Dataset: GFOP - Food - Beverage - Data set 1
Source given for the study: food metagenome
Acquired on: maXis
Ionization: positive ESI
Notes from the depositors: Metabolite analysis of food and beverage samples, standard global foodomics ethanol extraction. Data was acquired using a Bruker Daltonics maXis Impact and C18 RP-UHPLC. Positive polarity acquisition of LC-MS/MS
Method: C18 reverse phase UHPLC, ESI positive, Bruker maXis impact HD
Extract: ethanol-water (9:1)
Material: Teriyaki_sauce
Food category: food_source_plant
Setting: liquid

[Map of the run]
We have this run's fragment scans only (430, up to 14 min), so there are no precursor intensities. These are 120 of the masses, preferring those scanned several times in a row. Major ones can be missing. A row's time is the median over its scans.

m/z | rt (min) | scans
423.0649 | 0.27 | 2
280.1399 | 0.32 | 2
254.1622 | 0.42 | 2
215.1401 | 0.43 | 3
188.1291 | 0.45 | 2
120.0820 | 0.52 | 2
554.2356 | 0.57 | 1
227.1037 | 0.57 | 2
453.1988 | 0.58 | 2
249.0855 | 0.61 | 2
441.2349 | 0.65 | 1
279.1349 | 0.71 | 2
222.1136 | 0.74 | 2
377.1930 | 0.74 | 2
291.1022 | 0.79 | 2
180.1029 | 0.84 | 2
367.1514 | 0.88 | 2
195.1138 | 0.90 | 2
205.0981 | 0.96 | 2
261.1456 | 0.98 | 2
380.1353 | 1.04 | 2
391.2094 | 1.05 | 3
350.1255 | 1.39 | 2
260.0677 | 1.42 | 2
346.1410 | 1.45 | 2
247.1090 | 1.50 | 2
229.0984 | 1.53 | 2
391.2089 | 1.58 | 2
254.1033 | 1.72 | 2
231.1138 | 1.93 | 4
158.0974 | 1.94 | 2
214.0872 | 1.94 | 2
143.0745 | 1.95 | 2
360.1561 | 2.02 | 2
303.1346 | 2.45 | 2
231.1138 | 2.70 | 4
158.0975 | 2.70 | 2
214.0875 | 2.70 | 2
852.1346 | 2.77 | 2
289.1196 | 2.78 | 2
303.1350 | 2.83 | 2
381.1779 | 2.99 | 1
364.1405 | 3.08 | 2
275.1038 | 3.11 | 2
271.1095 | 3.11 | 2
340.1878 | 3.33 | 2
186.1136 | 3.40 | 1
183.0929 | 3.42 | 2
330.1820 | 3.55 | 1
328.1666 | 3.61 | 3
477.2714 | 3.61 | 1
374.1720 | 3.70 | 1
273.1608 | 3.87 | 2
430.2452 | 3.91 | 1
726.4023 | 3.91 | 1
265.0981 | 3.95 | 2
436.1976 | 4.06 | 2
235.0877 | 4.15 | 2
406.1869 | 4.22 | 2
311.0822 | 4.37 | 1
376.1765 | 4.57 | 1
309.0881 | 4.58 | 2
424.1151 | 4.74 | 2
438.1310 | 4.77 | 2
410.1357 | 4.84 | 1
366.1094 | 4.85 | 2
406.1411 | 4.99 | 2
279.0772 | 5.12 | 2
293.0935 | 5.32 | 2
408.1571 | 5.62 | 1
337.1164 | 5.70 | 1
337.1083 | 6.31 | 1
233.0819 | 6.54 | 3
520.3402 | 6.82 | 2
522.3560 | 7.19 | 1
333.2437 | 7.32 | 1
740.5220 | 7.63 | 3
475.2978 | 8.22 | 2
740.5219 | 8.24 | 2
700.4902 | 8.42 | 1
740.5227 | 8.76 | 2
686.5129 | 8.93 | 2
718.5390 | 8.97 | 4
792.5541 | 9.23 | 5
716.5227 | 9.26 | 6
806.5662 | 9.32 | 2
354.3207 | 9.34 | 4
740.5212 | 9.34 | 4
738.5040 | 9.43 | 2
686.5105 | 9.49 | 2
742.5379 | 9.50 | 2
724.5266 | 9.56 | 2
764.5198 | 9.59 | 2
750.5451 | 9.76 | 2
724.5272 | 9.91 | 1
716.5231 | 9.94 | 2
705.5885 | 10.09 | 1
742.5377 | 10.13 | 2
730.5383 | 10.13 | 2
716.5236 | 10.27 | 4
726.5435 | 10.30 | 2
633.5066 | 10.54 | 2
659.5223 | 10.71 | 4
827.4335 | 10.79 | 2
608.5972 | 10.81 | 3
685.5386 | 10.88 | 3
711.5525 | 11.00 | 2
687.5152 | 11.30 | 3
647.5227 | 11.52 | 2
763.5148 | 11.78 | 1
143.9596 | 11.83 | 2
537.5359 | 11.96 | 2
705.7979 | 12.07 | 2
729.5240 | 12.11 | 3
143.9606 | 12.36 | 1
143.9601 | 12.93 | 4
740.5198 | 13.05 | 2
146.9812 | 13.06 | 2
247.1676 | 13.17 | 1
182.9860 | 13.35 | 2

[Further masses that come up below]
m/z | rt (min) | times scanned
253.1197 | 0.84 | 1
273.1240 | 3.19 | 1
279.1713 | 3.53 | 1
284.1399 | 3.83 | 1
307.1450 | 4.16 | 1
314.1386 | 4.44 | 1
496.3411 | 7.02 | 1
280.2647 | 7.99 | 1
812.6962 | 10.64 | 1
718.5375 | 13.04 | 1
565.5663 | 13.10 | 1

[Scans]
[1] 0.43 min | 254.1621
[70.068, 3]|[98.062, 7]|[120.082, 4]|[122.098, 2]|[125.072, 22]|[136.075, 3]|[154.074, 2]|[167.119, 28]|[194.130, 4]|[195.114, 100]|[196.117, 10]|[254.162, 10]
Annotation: Tentatively Verpacamide A, NC(N)=NCCCC1NC(=O)C2CCCN2C1=O or a related isomer (C11H19N5O2, [M+H]+). Confidence 0.68. Class: Carboxylic acids and derivatives.
Fragment ions:
125.072 = C6H9N2O+
167.119 = C9H15N2O+ (loss of C2H5N3O)
194.130 = C10H16N3O+ (loss of CH4N2O)
195.114 = C10H15N2O2+ (loss of CH5N3)
254.162 = C11H20N5O2+ (precursor)

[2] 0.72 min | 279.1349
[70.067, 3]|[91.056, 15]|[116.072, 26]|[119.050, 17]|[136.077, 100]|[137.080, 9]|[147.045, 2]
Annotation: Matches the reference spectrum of tyrosyl-proline. Formula C14H18N2O4, ion [M+H]+, structure NC(Cc1ccc(O)cc1)C(=O)N1CCCC1C(=O)O.
Fragment ions:
116.072 = C5H10NO2+ (piece *N1CCCC1C(=O)O)
119.050 = C8H7O+
136.077 = C8H10NO+ tyrosine immonium
147.045 = C9H7O2+

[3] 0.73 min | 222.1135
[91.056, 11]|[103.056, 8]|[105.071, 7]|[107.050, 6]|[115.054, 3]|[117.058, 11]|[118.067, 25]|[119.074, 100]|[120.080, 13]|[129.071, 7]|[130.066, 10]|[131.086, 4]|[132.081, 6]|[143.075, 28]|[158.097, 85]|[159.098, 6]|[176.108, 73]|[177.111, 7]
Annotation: Tentatively 2-(2-oxopropylamino)-3-phenylpropanoic acid, CC(=O)CNC(Cc1ccccc1)C(=O)O (C12H15NO3, [M+H]+). Confidence 0.63.
Possible structures for C12H15NO3 [M+H]+ (probability):
2-(2-oxopropylamino)-3-phenylpropanoic acid, CC(=O)CNC(Cc1ccccc1)C(=O)O 0.63
not listed 0.37
Fragment ions:
103.056 = C8H7+
105.071 = C8H9+
107.050 = C7H7O+
117.058 = C8H7N+•
118.067 = C8H8N+
119.074 = C8H9N+•
129.071 = C10H9+ (loss of C2H7NO3)
130.066 = C9H8N+ (loss of C3H8O3)
132.081 = C9H10N+ (loss of C3H6O3)
143.075 = C10H9N+•
158.097 = C11H12N+ (loss of CH2O2 + H2O)
176.108 = C11H14NO+ (loss of CH2O2)

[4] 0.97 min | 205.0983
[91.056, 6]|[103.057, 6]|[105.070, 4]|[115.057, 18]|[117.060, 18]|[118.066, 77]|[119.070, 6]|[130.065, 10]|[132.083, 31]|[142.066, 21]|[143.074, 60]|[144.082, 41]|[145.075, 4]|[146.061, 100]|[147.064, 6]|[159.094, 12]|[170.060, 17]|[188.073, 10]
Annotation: Level 2: Tryptophan | C11H12N2O2 | [M+H]+ | NC(Cc1c[nH]c2ccccc12)C(=O)O No standard was run, so an isomer is possible.
Fragment ions:
91.056 = C7H7+
118.066 = C8H8N+ (piece *c1c[nH]c2ccccc12)
130.065 = C9H8N+ indolylmethyl (quinolinium)
142.066 = C10H8N+ (loss of CH5NO2)
143.074 = C10H9N+•
144.082 = C10H10N+ (loss of CH3NO2)
146.061 = C9H8NO+ (loss of C2H5NO)
170.060 = C11H8NO+ (loss of H2O + NH3)

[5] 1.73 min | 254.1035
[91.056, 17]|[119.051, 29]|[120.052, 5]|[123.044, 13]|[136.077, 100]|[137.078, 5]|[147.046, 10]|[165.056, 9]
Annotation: Tentatively N-Lactoyl-tyrosine (N-Lac-Tyr), CC(O)C(=O)NC(Cc1ccc(O)cc1)C(=O)O (C12H15NO5, [M+H]+). Confidence 0.67.
Possible structures for C12H15NO5 [M+H]+ (probability):
N-Lactoyl-tyrosine (N-Lac-Tyr), CC(O)C(=O)NC(Cc1ccc(O)cc1)C(=O)O 0.67
not listed 0.33
Fragment ions:
119.051 = C8H7O+
123.044 = C7H7O2+
136.077 = C8H10NO+
147.046 = C9H7O2+
165.056 = C9H9O3+ (loss of C3H7NO2)

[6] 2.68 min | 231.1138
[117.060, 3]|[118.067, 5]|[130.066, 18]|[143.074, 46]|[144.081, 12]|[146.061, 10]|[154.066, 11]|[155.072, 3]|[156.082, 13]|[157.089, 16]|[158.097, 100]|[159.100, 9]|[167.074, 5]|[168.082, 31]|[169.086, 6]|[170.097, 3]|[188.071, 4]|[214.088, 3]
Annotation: [M+H]+ of Tetrahydroharman-3-carboxylic acid (C13H14N2O2); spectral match. c1ccc2c3c([nH]c2c1)C(C)NC(C(=O)O)C3.
Fragment ions:
118.067 = C8H8N+
130.066 = C9H8N+ indolylmethyl (quinolinium)
143.074 = C10H9N+•
144.081 = C10H10N+ (loss of C3H5NO2)
146.061 = C9H8NO+ (loss of C4H7NO)
154.066 = C11H8N+ (loss of C2H7NO2)
156.082 = C11H10N+ (loss of C2H5NO2)
157.089 = C11H11N+•
158.097 = C11H12N+ (loss of C2H3NO2)
168.082 = C12H10N+ (loss of CH5NO2)
170.097 = C12H12N+ (loss of CH3NO2)
188.071 = C11H10NO2+ (loss of C2H5N)
214.088 = C13H12NO2+ (loss of NH3)

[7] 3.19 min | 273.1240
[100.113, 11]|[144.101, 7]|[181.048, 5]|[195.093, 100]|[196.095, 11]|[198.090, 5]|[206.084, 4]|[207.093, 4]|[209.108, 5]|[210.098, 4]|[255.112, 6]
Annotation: Tentatively 4-(9H-Pyrido[3,4-b]indol-1-yl)-1,2,4-butanetriol, OCC(O)CC(O)c1nccc2c1[nH]c1ccccc12 (C15H16N2O3, [M+H]+). Confidence 0.53.
Possible structures for C15H16N2O3 [M+H]+ (probability):
4-(9H-Pyrido[3,4-b]indol-1-yl)-1,2,4-butanetriol, OCC(O)CC(O)c1nccc2c1[nH]c1ccccc12 0.53
Cc1cnc(C(O)C(O)CO)c2[nH]c3ccccc3c12 (in silico) 0.03
not listed 0.44
Fragment ions:
195.093 = C13H11N2+ (loss of C2H6O3)
207.093 = C14H11N2+
209.108 = C14H13N2+ (loss of CH2O2 + H2O)

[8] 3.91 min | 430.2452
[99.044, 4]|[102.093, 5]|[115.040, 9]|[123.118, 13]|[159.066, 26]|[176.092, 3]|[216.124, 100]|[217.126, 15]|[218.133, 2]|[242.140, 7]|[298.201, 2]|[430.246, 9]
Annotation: Likely COC(=O)CCC(=O)OCCN1C(C)(C)CC(OC(=O)CCC(=O)OC)CC1(C)C (C21H35NO8, [M+H]+). Confidence 0.78.
Possible structures for C21H35NO8 [M+H]+ (probability):
COC(=O)CCC(=O)OCCN1C(C)(C)CC(OC(=O)CCC(=O)OC)CC1(C)C 0.78
not listed 0.22
Fragment ions:
102.093 = C5H12NO+
115.040 = C5H7O3+ (piece *C(=O)CCC(=O)OC)
123.118 = C9H15+
159.066 = C7H11O4+ (piece *CCOC(=O)CCC(=O)OC)
216.124 = C10H18NO4+
242.140 = C12H20NO4+
430.246 = C21H36NO8+ (precursor)

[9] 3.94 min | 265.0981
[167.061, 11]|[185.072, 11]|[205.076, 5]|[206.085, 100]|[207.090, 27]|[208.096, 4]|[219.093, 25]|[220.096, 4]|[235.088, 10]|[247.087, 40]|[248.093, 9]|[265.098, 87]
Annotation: Likely Perlolyrine, OCc1ccc(-c2nccc3c2[nH]c2ccccc23)o1 (C16H12N2O2, [M+H]+). Confidence 0.74.
Possible structures for C16H12N2O2 [M+H]+ (probability):
Perlolyrine, OCc1ccc(-c2nccc3c2[nH]c2ccccc23)o1 0.74
not listed 0.26
Fragment ions:
167.061 = C11H7N2+ (piece *c1nccc2c1[nH]c1ccccc12)
185.072 = C11H9N2O+ (loss of C5H4O)
205.076 = C14H9N2+ (loss of C2H4O2)
206.085 = C14H10N2+•
219.093 = C15H11N2+ (loss of CH2O2)
235.088 = C15H11N2O+ (loss of CH2O)
247.087 = C16H11N2O+ (loss of H2O)
265.098 = C16H13N2O2+ (precursor)

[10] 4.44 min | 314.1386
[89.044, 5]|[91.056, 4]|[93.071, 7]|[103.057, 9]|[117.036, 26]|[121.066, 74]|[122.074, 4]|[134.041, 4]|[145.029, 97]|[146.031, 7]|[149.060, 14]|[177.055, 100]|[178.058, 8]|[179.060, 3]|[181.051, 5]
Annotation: Level 2: feruloyltyramine | C18H19NO4 | [M+H]+ | c1(C=CC(=O)NCCc2ccc(O)cc2)ccc(O)c(OC)c1.
Fragment ions:
93.071 = C7H9+
121.066 = C8H9O+ (piece *CCc1ccc(O)cc1)
145.029 = C9H5O2+
149.060 = C9H9O2+ (piece *C=Cc1ccc(O)c(OC)c1)
177.055 = C10H9O3+ feruloyl acylium

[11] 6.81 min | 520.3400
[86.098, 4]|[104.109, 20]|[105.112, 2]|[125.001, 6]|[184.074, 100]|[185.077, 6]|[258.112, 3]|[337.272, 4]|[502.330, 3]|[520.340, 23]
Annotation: Lipid: LPC 18:2 (C26H50NO7P, [M+H]+).
Fragment ions:
104.109 = C5H14NO+
125.001 = C2H6O4P+
184.074 = C5H15NO4P+
520.340 = C26H51NO7P+ (precursor)

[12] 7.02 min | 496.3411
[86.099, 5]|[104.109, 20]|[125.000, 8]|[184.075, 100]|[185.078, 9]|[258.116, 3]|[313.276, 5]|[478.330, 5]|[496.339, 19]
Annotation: LPC 16:0, C24H50NO7P, [M+H]+; lysophosphatidylcholine by its class-specific fragments. The spectrum gives chain length, not branching or attachment site.
Fragment ions:
104.109 = C5H14NO+
125.000 = C2H6O4P+
184.075 = C5H15NO4P+
313.276 = C19H37O3+
478.330 = C24H49NO6P+ (loss of H2O)
496.339 = C24H51NO7P+ (precursor)

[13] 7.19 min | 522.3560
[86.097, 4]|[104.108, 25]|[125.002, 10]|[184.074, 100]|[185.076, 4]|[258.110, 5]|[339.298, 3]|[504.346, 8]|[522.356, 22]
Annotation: [M+H]+ of LPC 18:1, C26H52NO7P (rule-based lipid annotation).
Fragment ions:
104.108 = C5H14NO+
125.002 = C2H6O4P+
184.074 = C5H15NO4P+
258.110 = C8H21NO6P+
504.346 = C26H51NO6P+ (loss of H2O)
522.356 = C26H53NO7P+ (precursor)

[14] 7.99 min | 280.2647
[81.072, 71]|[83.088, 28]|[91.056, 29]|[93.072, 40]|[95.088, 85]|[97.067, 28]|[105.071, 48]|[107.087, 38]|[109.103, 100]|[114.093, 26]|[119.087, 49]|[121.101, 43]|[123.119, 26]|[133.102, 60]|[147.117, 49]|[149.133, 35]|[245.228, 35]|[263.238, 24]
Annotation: A weak lead: FA 18:2 amide, C18H33NO, [M+H]+. Confidence 0.65.
Fragment ions:
105.071 = C8H9+
107.087 = C8H11+
109.103 = C8H13+
114.093 = C6H12NO+
119.087 = C9H11+
121.101 = C9H13+
133.102 = C10H13+
147.117 = C11H15+
149.133 = C11H17+
245.228 = C18H29+ (loss of H2O + NH3)
263.238 = C18H31O+ (loss of NH3)

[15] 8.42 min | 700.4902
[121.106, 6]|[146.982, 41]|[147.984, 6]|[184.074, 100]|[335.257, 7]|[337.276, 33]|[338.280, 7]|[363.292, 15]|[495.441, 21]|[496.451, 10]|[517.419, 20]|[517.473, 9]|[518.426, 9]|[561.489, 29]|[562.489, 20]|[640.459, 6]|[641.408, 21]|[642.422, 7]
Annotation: A weak lead: PC 30:3, C38H70NO8P, [M+H]+. Confidence 0.58.
Fragment ions:
184.074 = C5H15NO4P+
337.276 = C21H37O3+
363.292 = C23H39O3+
495.441 = C31H59O4+
518.426 = C32H56NO4+
561.489 = C36H65O4+
562.489 = C35H64NO4+

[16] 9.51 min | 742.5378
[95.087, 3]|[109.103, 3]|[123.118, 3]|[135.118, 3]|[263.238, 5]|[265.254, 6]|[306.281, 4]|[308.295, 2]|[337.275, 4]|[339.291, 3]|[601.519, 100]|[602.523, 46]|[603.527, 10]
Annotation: Fragments are those of a phosphatidylethanolamine. Mass fits PE 36:3, C41H76NO8P, as [M+H]+.
Fragment ions:
263.238 = C18H31O+
265.254 = C18H33O+
306.281 = C20H36NO+
601.519 = C39H69O4+

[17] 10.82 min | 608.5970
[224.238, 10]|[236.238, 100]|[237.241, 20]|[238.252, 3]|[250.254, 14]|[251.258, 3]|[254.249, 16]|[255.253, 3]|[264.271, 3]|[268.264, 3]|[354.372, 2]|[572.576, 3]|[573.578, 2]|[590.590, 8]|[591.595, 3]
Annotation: A weak lead: Cer 39:1;O2, C39H77NO3, [M+H]+. Confidence 0.66.
Fragment ions:
224.238 = C15H30N+
236.238 = C16H30N+
250.254 = C17H32N+
254.249 = C16H32NO+
590.590 = C39H76NO2+ (loss of H2O)

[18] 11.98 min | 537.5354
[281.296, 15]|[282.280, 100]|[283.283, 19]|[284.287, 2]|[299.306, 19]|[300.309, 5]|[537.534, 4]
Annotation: Tentatively N-[2-(hexadecanoylamino)ethyl]hexadecanamide, CCCCCCCCCCCCCCCC(=O)NCCNC(=O)CCCCCCCCCCCCCCC or a related isomer (C34H68N2O2, [M+H]+). Confidence 0.68. Class: Fatty Acyls.
Fragment ions:
281.296 = C18H37N2+
282.280 = C18H36NO+
299.306 = C18H39N2O+
537.534 = C34H69N2O2+ (precursor)

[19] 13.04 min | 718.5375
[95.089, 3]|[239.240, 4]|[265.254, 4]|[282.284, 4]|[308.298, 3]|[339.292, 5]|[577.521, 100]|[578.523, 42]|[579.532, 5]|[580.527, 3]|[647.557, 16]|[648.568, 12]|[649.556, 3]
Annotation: Level 3: PE 34:1 | C39H76NO8P | [M+H]+. Sum composition; the individual chains are not resolved.
Fragment ions:
239.240 = C16H31O+
265.254 = C18H33O+
339.292 = C21H39O3+
577.521 = C37H69O4+

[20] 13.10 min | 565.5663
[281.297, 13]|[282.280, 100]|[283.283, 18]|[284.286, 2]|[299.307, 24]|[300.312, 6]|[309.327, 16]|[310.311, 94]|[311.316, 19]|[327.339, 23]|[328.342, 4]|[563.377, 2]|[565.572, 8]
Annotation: Tentatively N-[2-(hexadecanoylamino)ethyl]octadecanamide, CCCCCCCCCCCCCCCCCC(=O)NCCNC(=O)CCCCCCCCCCCCCCC or a related isomer (C36H72N2O2, [M+H]+). Confidence 0.64. Class: Fatty Acyls.
Fragment ions:
281.297 = C18H37N2+
282.280 = C18H36NO+
299.307 = C18H39N2O+
309.327 = C20H41N2+
310.311 = C20H40NO+
327.339 = C20H43N2O+
565.572 = C36H73N2O2+ (precursor)

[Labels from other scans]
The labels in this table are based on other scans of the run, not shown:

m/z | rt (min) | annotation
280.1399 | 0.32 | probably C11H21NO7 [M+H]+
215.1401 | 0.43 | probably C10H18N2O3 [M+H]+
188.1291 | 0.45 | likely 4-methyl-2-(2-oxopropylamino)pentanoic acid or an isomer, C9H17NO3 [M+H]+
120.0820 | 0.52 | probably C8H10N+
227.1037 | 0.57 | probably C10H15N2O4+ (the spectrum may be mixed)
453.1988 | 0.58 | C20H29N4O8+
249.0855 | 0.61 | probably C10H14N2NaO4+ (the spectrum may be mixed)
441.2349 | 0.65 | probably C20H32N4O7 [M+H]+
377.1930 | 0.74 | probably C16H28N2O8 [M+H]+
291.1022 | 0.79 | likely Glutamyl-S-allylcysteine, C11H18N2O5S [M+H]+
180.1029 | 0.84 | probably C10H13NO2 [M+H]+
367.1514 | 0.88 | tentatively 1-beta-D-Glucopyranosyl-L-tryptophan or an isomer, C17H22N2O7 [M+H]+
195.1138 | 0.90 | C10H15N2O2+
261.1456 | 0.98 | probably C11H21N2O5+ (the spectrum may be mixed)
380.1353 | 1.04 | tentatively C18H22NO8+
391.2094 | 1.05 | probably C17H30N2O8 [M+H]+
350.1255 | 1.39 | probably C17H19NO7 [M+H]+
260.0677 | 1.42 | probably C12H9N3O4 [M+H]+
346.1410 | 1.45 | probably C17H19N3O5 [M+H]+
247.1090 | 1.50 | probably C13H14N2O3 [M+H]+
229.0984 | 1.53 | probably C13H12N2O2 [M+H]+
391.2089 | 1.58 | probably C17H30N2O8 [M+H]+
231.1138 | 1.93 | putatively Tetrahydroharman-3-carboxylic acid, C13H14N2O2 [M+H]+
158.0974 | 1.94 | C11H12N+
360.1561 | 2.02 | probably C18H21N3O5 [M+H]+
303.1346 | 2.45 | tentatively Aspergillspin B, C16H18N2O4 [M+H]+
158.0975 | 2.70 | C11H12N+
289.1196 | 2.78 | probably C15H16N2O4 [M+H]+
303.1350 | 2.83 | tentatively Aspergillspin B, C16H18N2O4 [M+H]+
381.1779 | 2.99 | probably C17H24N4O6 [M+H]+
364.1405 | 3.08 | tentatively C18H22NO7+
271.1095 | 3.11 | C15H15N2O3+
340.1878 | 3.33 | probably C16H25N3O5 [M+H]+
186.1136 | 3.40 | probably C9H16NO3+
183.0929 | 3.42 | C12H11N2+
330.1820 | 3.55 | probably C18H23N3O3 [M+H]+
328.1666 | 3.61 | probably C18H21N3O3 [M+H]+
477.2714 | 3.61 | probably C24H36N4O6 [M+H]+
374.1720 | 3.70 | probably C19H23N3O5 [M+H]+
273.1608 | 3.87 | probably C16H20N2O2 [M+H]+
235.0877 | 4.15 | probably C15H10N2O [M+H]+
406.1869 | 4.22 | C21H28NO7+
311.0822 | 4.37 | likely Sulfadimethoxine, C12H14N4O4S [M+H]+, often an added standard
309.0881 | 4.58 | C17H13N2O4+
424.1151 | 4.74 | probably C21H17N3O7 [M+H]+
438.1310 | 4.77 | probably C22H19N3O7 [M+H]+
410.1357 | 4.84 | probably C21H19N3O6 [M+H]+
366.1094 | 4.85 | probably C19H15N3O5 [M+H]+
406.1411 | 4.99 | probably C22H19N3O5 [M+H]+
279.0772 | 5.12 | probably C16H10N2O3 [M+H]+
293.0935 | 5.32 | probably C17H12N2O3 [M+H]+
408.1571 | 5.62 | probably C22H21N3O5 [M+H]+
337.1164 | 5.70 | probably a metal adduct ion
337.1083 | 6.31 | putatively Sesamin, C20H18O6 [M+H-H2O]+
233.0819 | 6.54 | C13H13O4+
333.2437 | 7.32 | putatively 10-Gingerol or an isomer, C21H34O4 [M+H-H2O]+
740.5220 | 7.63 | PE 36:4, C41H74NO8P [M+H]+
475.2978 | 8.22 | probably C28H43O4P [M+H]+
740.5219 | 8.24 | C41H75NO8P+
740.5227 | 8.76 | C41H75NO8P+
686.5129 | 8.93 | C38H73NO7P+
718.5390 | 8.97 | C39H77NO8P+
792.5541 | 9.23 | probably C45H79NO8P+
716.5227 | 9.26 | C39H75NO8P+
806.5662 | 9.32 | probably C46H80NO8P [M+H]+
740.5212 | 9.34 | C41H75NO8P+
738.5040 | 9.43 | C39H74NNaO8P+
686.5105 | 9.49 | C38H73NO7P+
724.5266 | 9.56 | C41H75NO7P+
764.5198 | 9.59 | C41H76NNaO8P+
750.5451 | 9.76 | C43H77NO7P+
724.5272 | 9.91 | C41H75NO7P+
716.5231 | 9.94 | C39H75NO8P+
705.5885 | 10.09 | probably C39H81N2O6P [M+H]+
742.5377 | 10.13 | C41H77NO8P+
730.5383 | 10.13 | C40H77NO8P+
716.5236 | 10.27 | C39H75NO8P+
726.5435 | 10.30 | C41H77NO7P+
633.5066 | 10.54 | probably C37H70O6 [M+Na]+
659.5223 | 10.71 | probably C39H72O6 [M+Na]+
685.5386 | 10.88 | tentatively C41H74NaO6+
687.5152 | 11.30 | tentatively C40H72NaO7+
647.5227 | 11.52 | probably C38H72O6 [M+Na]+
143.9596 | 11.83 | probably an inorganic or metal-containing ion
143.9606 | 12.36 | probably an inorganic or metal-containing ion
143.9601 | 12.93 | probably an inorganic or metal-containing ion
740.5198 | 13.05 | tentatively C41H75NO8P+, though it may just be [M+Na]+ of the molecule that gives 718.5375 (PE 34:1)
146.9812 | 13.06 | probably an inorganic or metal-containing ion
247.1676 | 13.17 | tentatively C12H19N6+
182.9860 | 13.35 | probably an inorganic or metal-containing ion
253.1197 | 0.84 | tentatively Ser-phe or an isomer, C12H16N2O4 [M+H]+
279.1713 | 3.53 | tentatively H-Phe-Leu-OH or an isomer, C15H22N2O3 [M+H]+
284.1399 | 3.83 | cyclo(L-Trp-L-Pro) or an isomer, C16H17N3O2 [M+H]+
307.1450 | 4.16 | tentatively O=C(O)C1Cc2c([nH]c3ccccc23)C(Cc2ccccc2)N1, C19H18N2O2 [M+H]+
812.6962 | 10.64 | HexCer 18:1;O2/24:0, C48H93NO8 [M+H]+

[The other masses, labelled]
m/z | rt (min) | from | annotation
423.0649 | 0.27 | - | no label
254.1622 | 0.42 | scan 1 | tentatively Verpacamide A or an isomer, C11H19N5O2 [M+H]+
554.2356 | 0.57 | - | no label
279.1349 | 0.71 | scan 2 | putatively tyrosyl-proline, C14H18N2O4 [M+H]+
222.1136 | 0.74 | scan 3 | tentatively 2-(2-oxopropylamino)-3-phenylpropanoic acid, C12H15NO3 [M+H]+
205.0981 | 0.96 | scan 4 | putatively Tryptophan, C11H12N2O2 [M+H]+
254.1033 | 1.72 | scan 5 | tentatively N-Lactoyl-tyrosine (N-Lac-Tyr), C12H15NO5 [M+H]+
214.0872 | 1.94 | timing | probably [M+H-NH3]+ of the molecule that gives 231.1138 (putatively Tetrahydroharman-3-carboxylic acid)
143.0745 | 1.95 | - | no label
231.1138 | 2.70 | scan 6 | putatively Tetrahydroharman-3-carboxylic acid, C13H14N2O2 [M+H]+
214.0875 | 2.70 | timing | probably [M+H-NH3]+ of the molecule that gives 231.1138 (putatively Tetrahydroharman-3-carboxylic acid)
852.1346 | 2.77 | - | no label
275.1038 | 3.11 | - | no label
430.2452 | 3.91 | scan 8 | likely COC(=O)CCC(=O)OCCN1C(C)(C)CC(OC(=O)CCC(=O)OC)CC1(C)C, C21H35NO8 [M+H]+, usually a lab contaminant
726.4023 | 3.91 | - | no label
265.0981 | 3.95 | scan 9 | likely Perlolyrine, C16H12N2O2 [M+H]+
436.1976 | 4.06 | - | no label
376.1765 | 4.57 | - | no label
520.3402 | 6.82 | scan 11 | LPC 18:2, C26H50NO7P [M+H]+
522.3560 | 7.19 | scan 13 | LPC 18:1, C26H52NO7P [M+H]+
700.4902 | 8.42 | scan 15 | tentatively PC 30:3, C38H70NO8P [M+H]+
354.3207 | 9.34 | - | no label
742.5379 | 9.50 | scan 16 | PE 36:3, C41H76NO8P [M+H]+
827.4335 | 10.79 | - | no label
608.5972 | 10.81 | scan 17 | tentatively Cer 39:1;O2, C39H77NO3 [M+H]+
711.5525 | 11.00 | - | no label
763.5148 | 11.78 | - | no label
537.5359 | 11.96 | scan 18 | tentatively N-[2-(hexadecanoylamino)ethyl]hexadecanamide or an isomer, C34H68N2O2 [M+H]+, usually a lab contaminant
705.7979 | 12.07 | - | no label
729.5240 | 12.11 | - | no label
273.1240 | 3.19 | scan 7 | tentatively 4-(9H-Pyrido[3,4-b]indol-1-yl)-1,2,4-butanetriol, C15H16N2O3 [M+H]+
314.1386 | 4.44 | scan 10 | putatively feruloyltyramine, C18H19NO4 [M+H]+
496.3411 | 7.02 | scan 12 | LPC 16:0, C24H50NO7P [M+H]+
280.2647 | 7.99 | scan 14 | tentatively FA 18:2 amide, C18H33NO [M+H]+
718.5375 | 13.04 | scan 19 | PE 34:1, C39H76NO8P [M+H]+
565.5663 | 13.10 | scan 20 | tentatively N-[2-(hexadecanoylamino)ethyl]octadecanamide or an isomer, C36H72N2O2 [M+H]+, usually a lab contaminant

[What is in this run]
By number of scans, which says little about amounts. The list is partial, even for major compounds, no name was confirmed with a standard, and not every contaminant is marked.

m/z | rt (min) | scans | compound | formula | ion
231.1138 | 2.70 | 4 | putatively Tetrahydroharman-3-carboxylic acid | C13H14N2O2 | [M+H]+
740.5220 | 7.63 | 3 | PE 36:4 | C41H74NO8P | [M+H]+
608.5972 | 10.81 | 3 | tentatively Cer 39:1;O2 | C39H77NO3 | [M+H]+
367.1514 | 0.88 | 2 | tentatively 1-beta-D-Glucopyranosyl-L-tryptophan or an isomer | C17H22N2O7 | [M+H]+
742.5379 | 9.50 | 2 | PE 36:3 | C41H76NO8P | [M+H]+
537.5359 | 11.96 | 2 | tentatively N-[2-(hexadecanoylamino)ethyl]hexadecanamide or an isomer, usually a lab contaminant | C34H68N2O2 | [M+H]+
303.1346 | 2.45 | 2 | tentatively Aspergillspin B | C16H18N2O4 | [M+H]+
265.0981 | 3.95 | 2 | likely Perlolyrine | C16H12N2O2 | [M+H]+
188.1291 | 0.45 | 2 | likely 4-methyl-2-(2-oxopropylamino)pentanoic acid or an isomer | C9H17NO3 | [M+H]+
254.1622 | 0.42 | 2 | tentatively Verpacamide A or an isomer | C11H19N5O2 | [M+H]+
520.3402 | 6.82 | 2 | LPC 18:2 | C26H50NO7P | [M+H]+
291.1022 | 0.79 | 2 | likely Glutamyl-S-allylcysteine | C11H18N2O5S | [M+H]+
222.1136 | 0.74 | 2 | tentatively 2-(2-oxopropylamino)-3-phenylpropanoic acid | C12H15NO3 | [M+H]+
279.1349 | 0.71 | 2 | putatively tyrosyl-proline | C14H18N2O4 | [M+H]+
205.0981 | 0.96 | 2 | putatively Tryptophan | C11H12N2O2 | [M+H]+
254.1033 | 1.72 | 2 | tentatively N-Lactoyl-tyrosine (N-Lac-Tyr) | C12H15NO5 | [M+H]+
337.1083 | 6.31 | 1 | putatively Sesamin | C20H18O6 | [M+H-H2O]+
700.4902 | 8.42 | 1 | tentatively PC 30:3 | C38H70NO8P | [M+H]+
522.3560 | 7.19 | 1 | LPC 18:1 | C26H52NO7P | [M+H]+
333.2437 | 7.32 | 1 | putatively 10-Gingerol or an isomer | C21H34O4 | [M+H-H2O]+
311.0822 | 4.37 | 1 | likely Sulfadimethoxine, often an added standard | C12H14N4O4S | [M+H]+
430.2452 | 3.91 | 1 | likely COC(=O)CCC(=O)OCCN1C(C)(C)CC(OC(=O)CCC(=O)OC)CC1(C)C, usually a lab contaminant | C21H35NO8 | [M+H]+
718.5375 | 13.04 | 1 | PE 34:1 | C39H76NO8P | [M+H]+
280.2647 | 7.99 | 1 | tentatively FA 18:2 amide | C18H33NO | [M+H]+
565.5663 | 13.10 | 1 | tentatively N-[2-(hexadecanoylamino)ethyl]octadecanamide or an isomer, usually a lab contaminant | C36H72N2O2 | [M+H]+
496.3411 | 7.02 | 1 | LPC 16:0 | C24H50NO7P | [M+H]+
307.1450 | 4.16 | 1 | tentatively O=C(O)C1Cc2c([nH]c3ccccc23)C(Cc2ccccc2)N1 | C19H18N2O2 | [M+H]+
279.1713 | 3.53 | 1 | tentatively H-Phe-Leu-OH or an isomer | C15H22N2O3 | [M+H]+
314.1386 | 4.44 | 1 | putatively feruloyltyramine | C18H19NO4 | [M+H]+
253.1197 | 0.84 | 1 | tentatively Ser-phe or an isomer | C12H16N2O4 | [M+H]+
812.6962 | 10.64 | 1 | HexCer 18:1;O2/24:0 | C48H93NO8 | [M+H]+
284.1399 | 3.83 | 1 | cyclo(L-Trp-L-Pro) or an isomer | C16H17N3O2 | [M+H]+
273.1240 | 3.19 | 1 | tentatively 4-(9H-Pyrido[3,4-b]indol-1-yl)-1,2,4-butanetriol | C15H16N2O3 | [M+H]+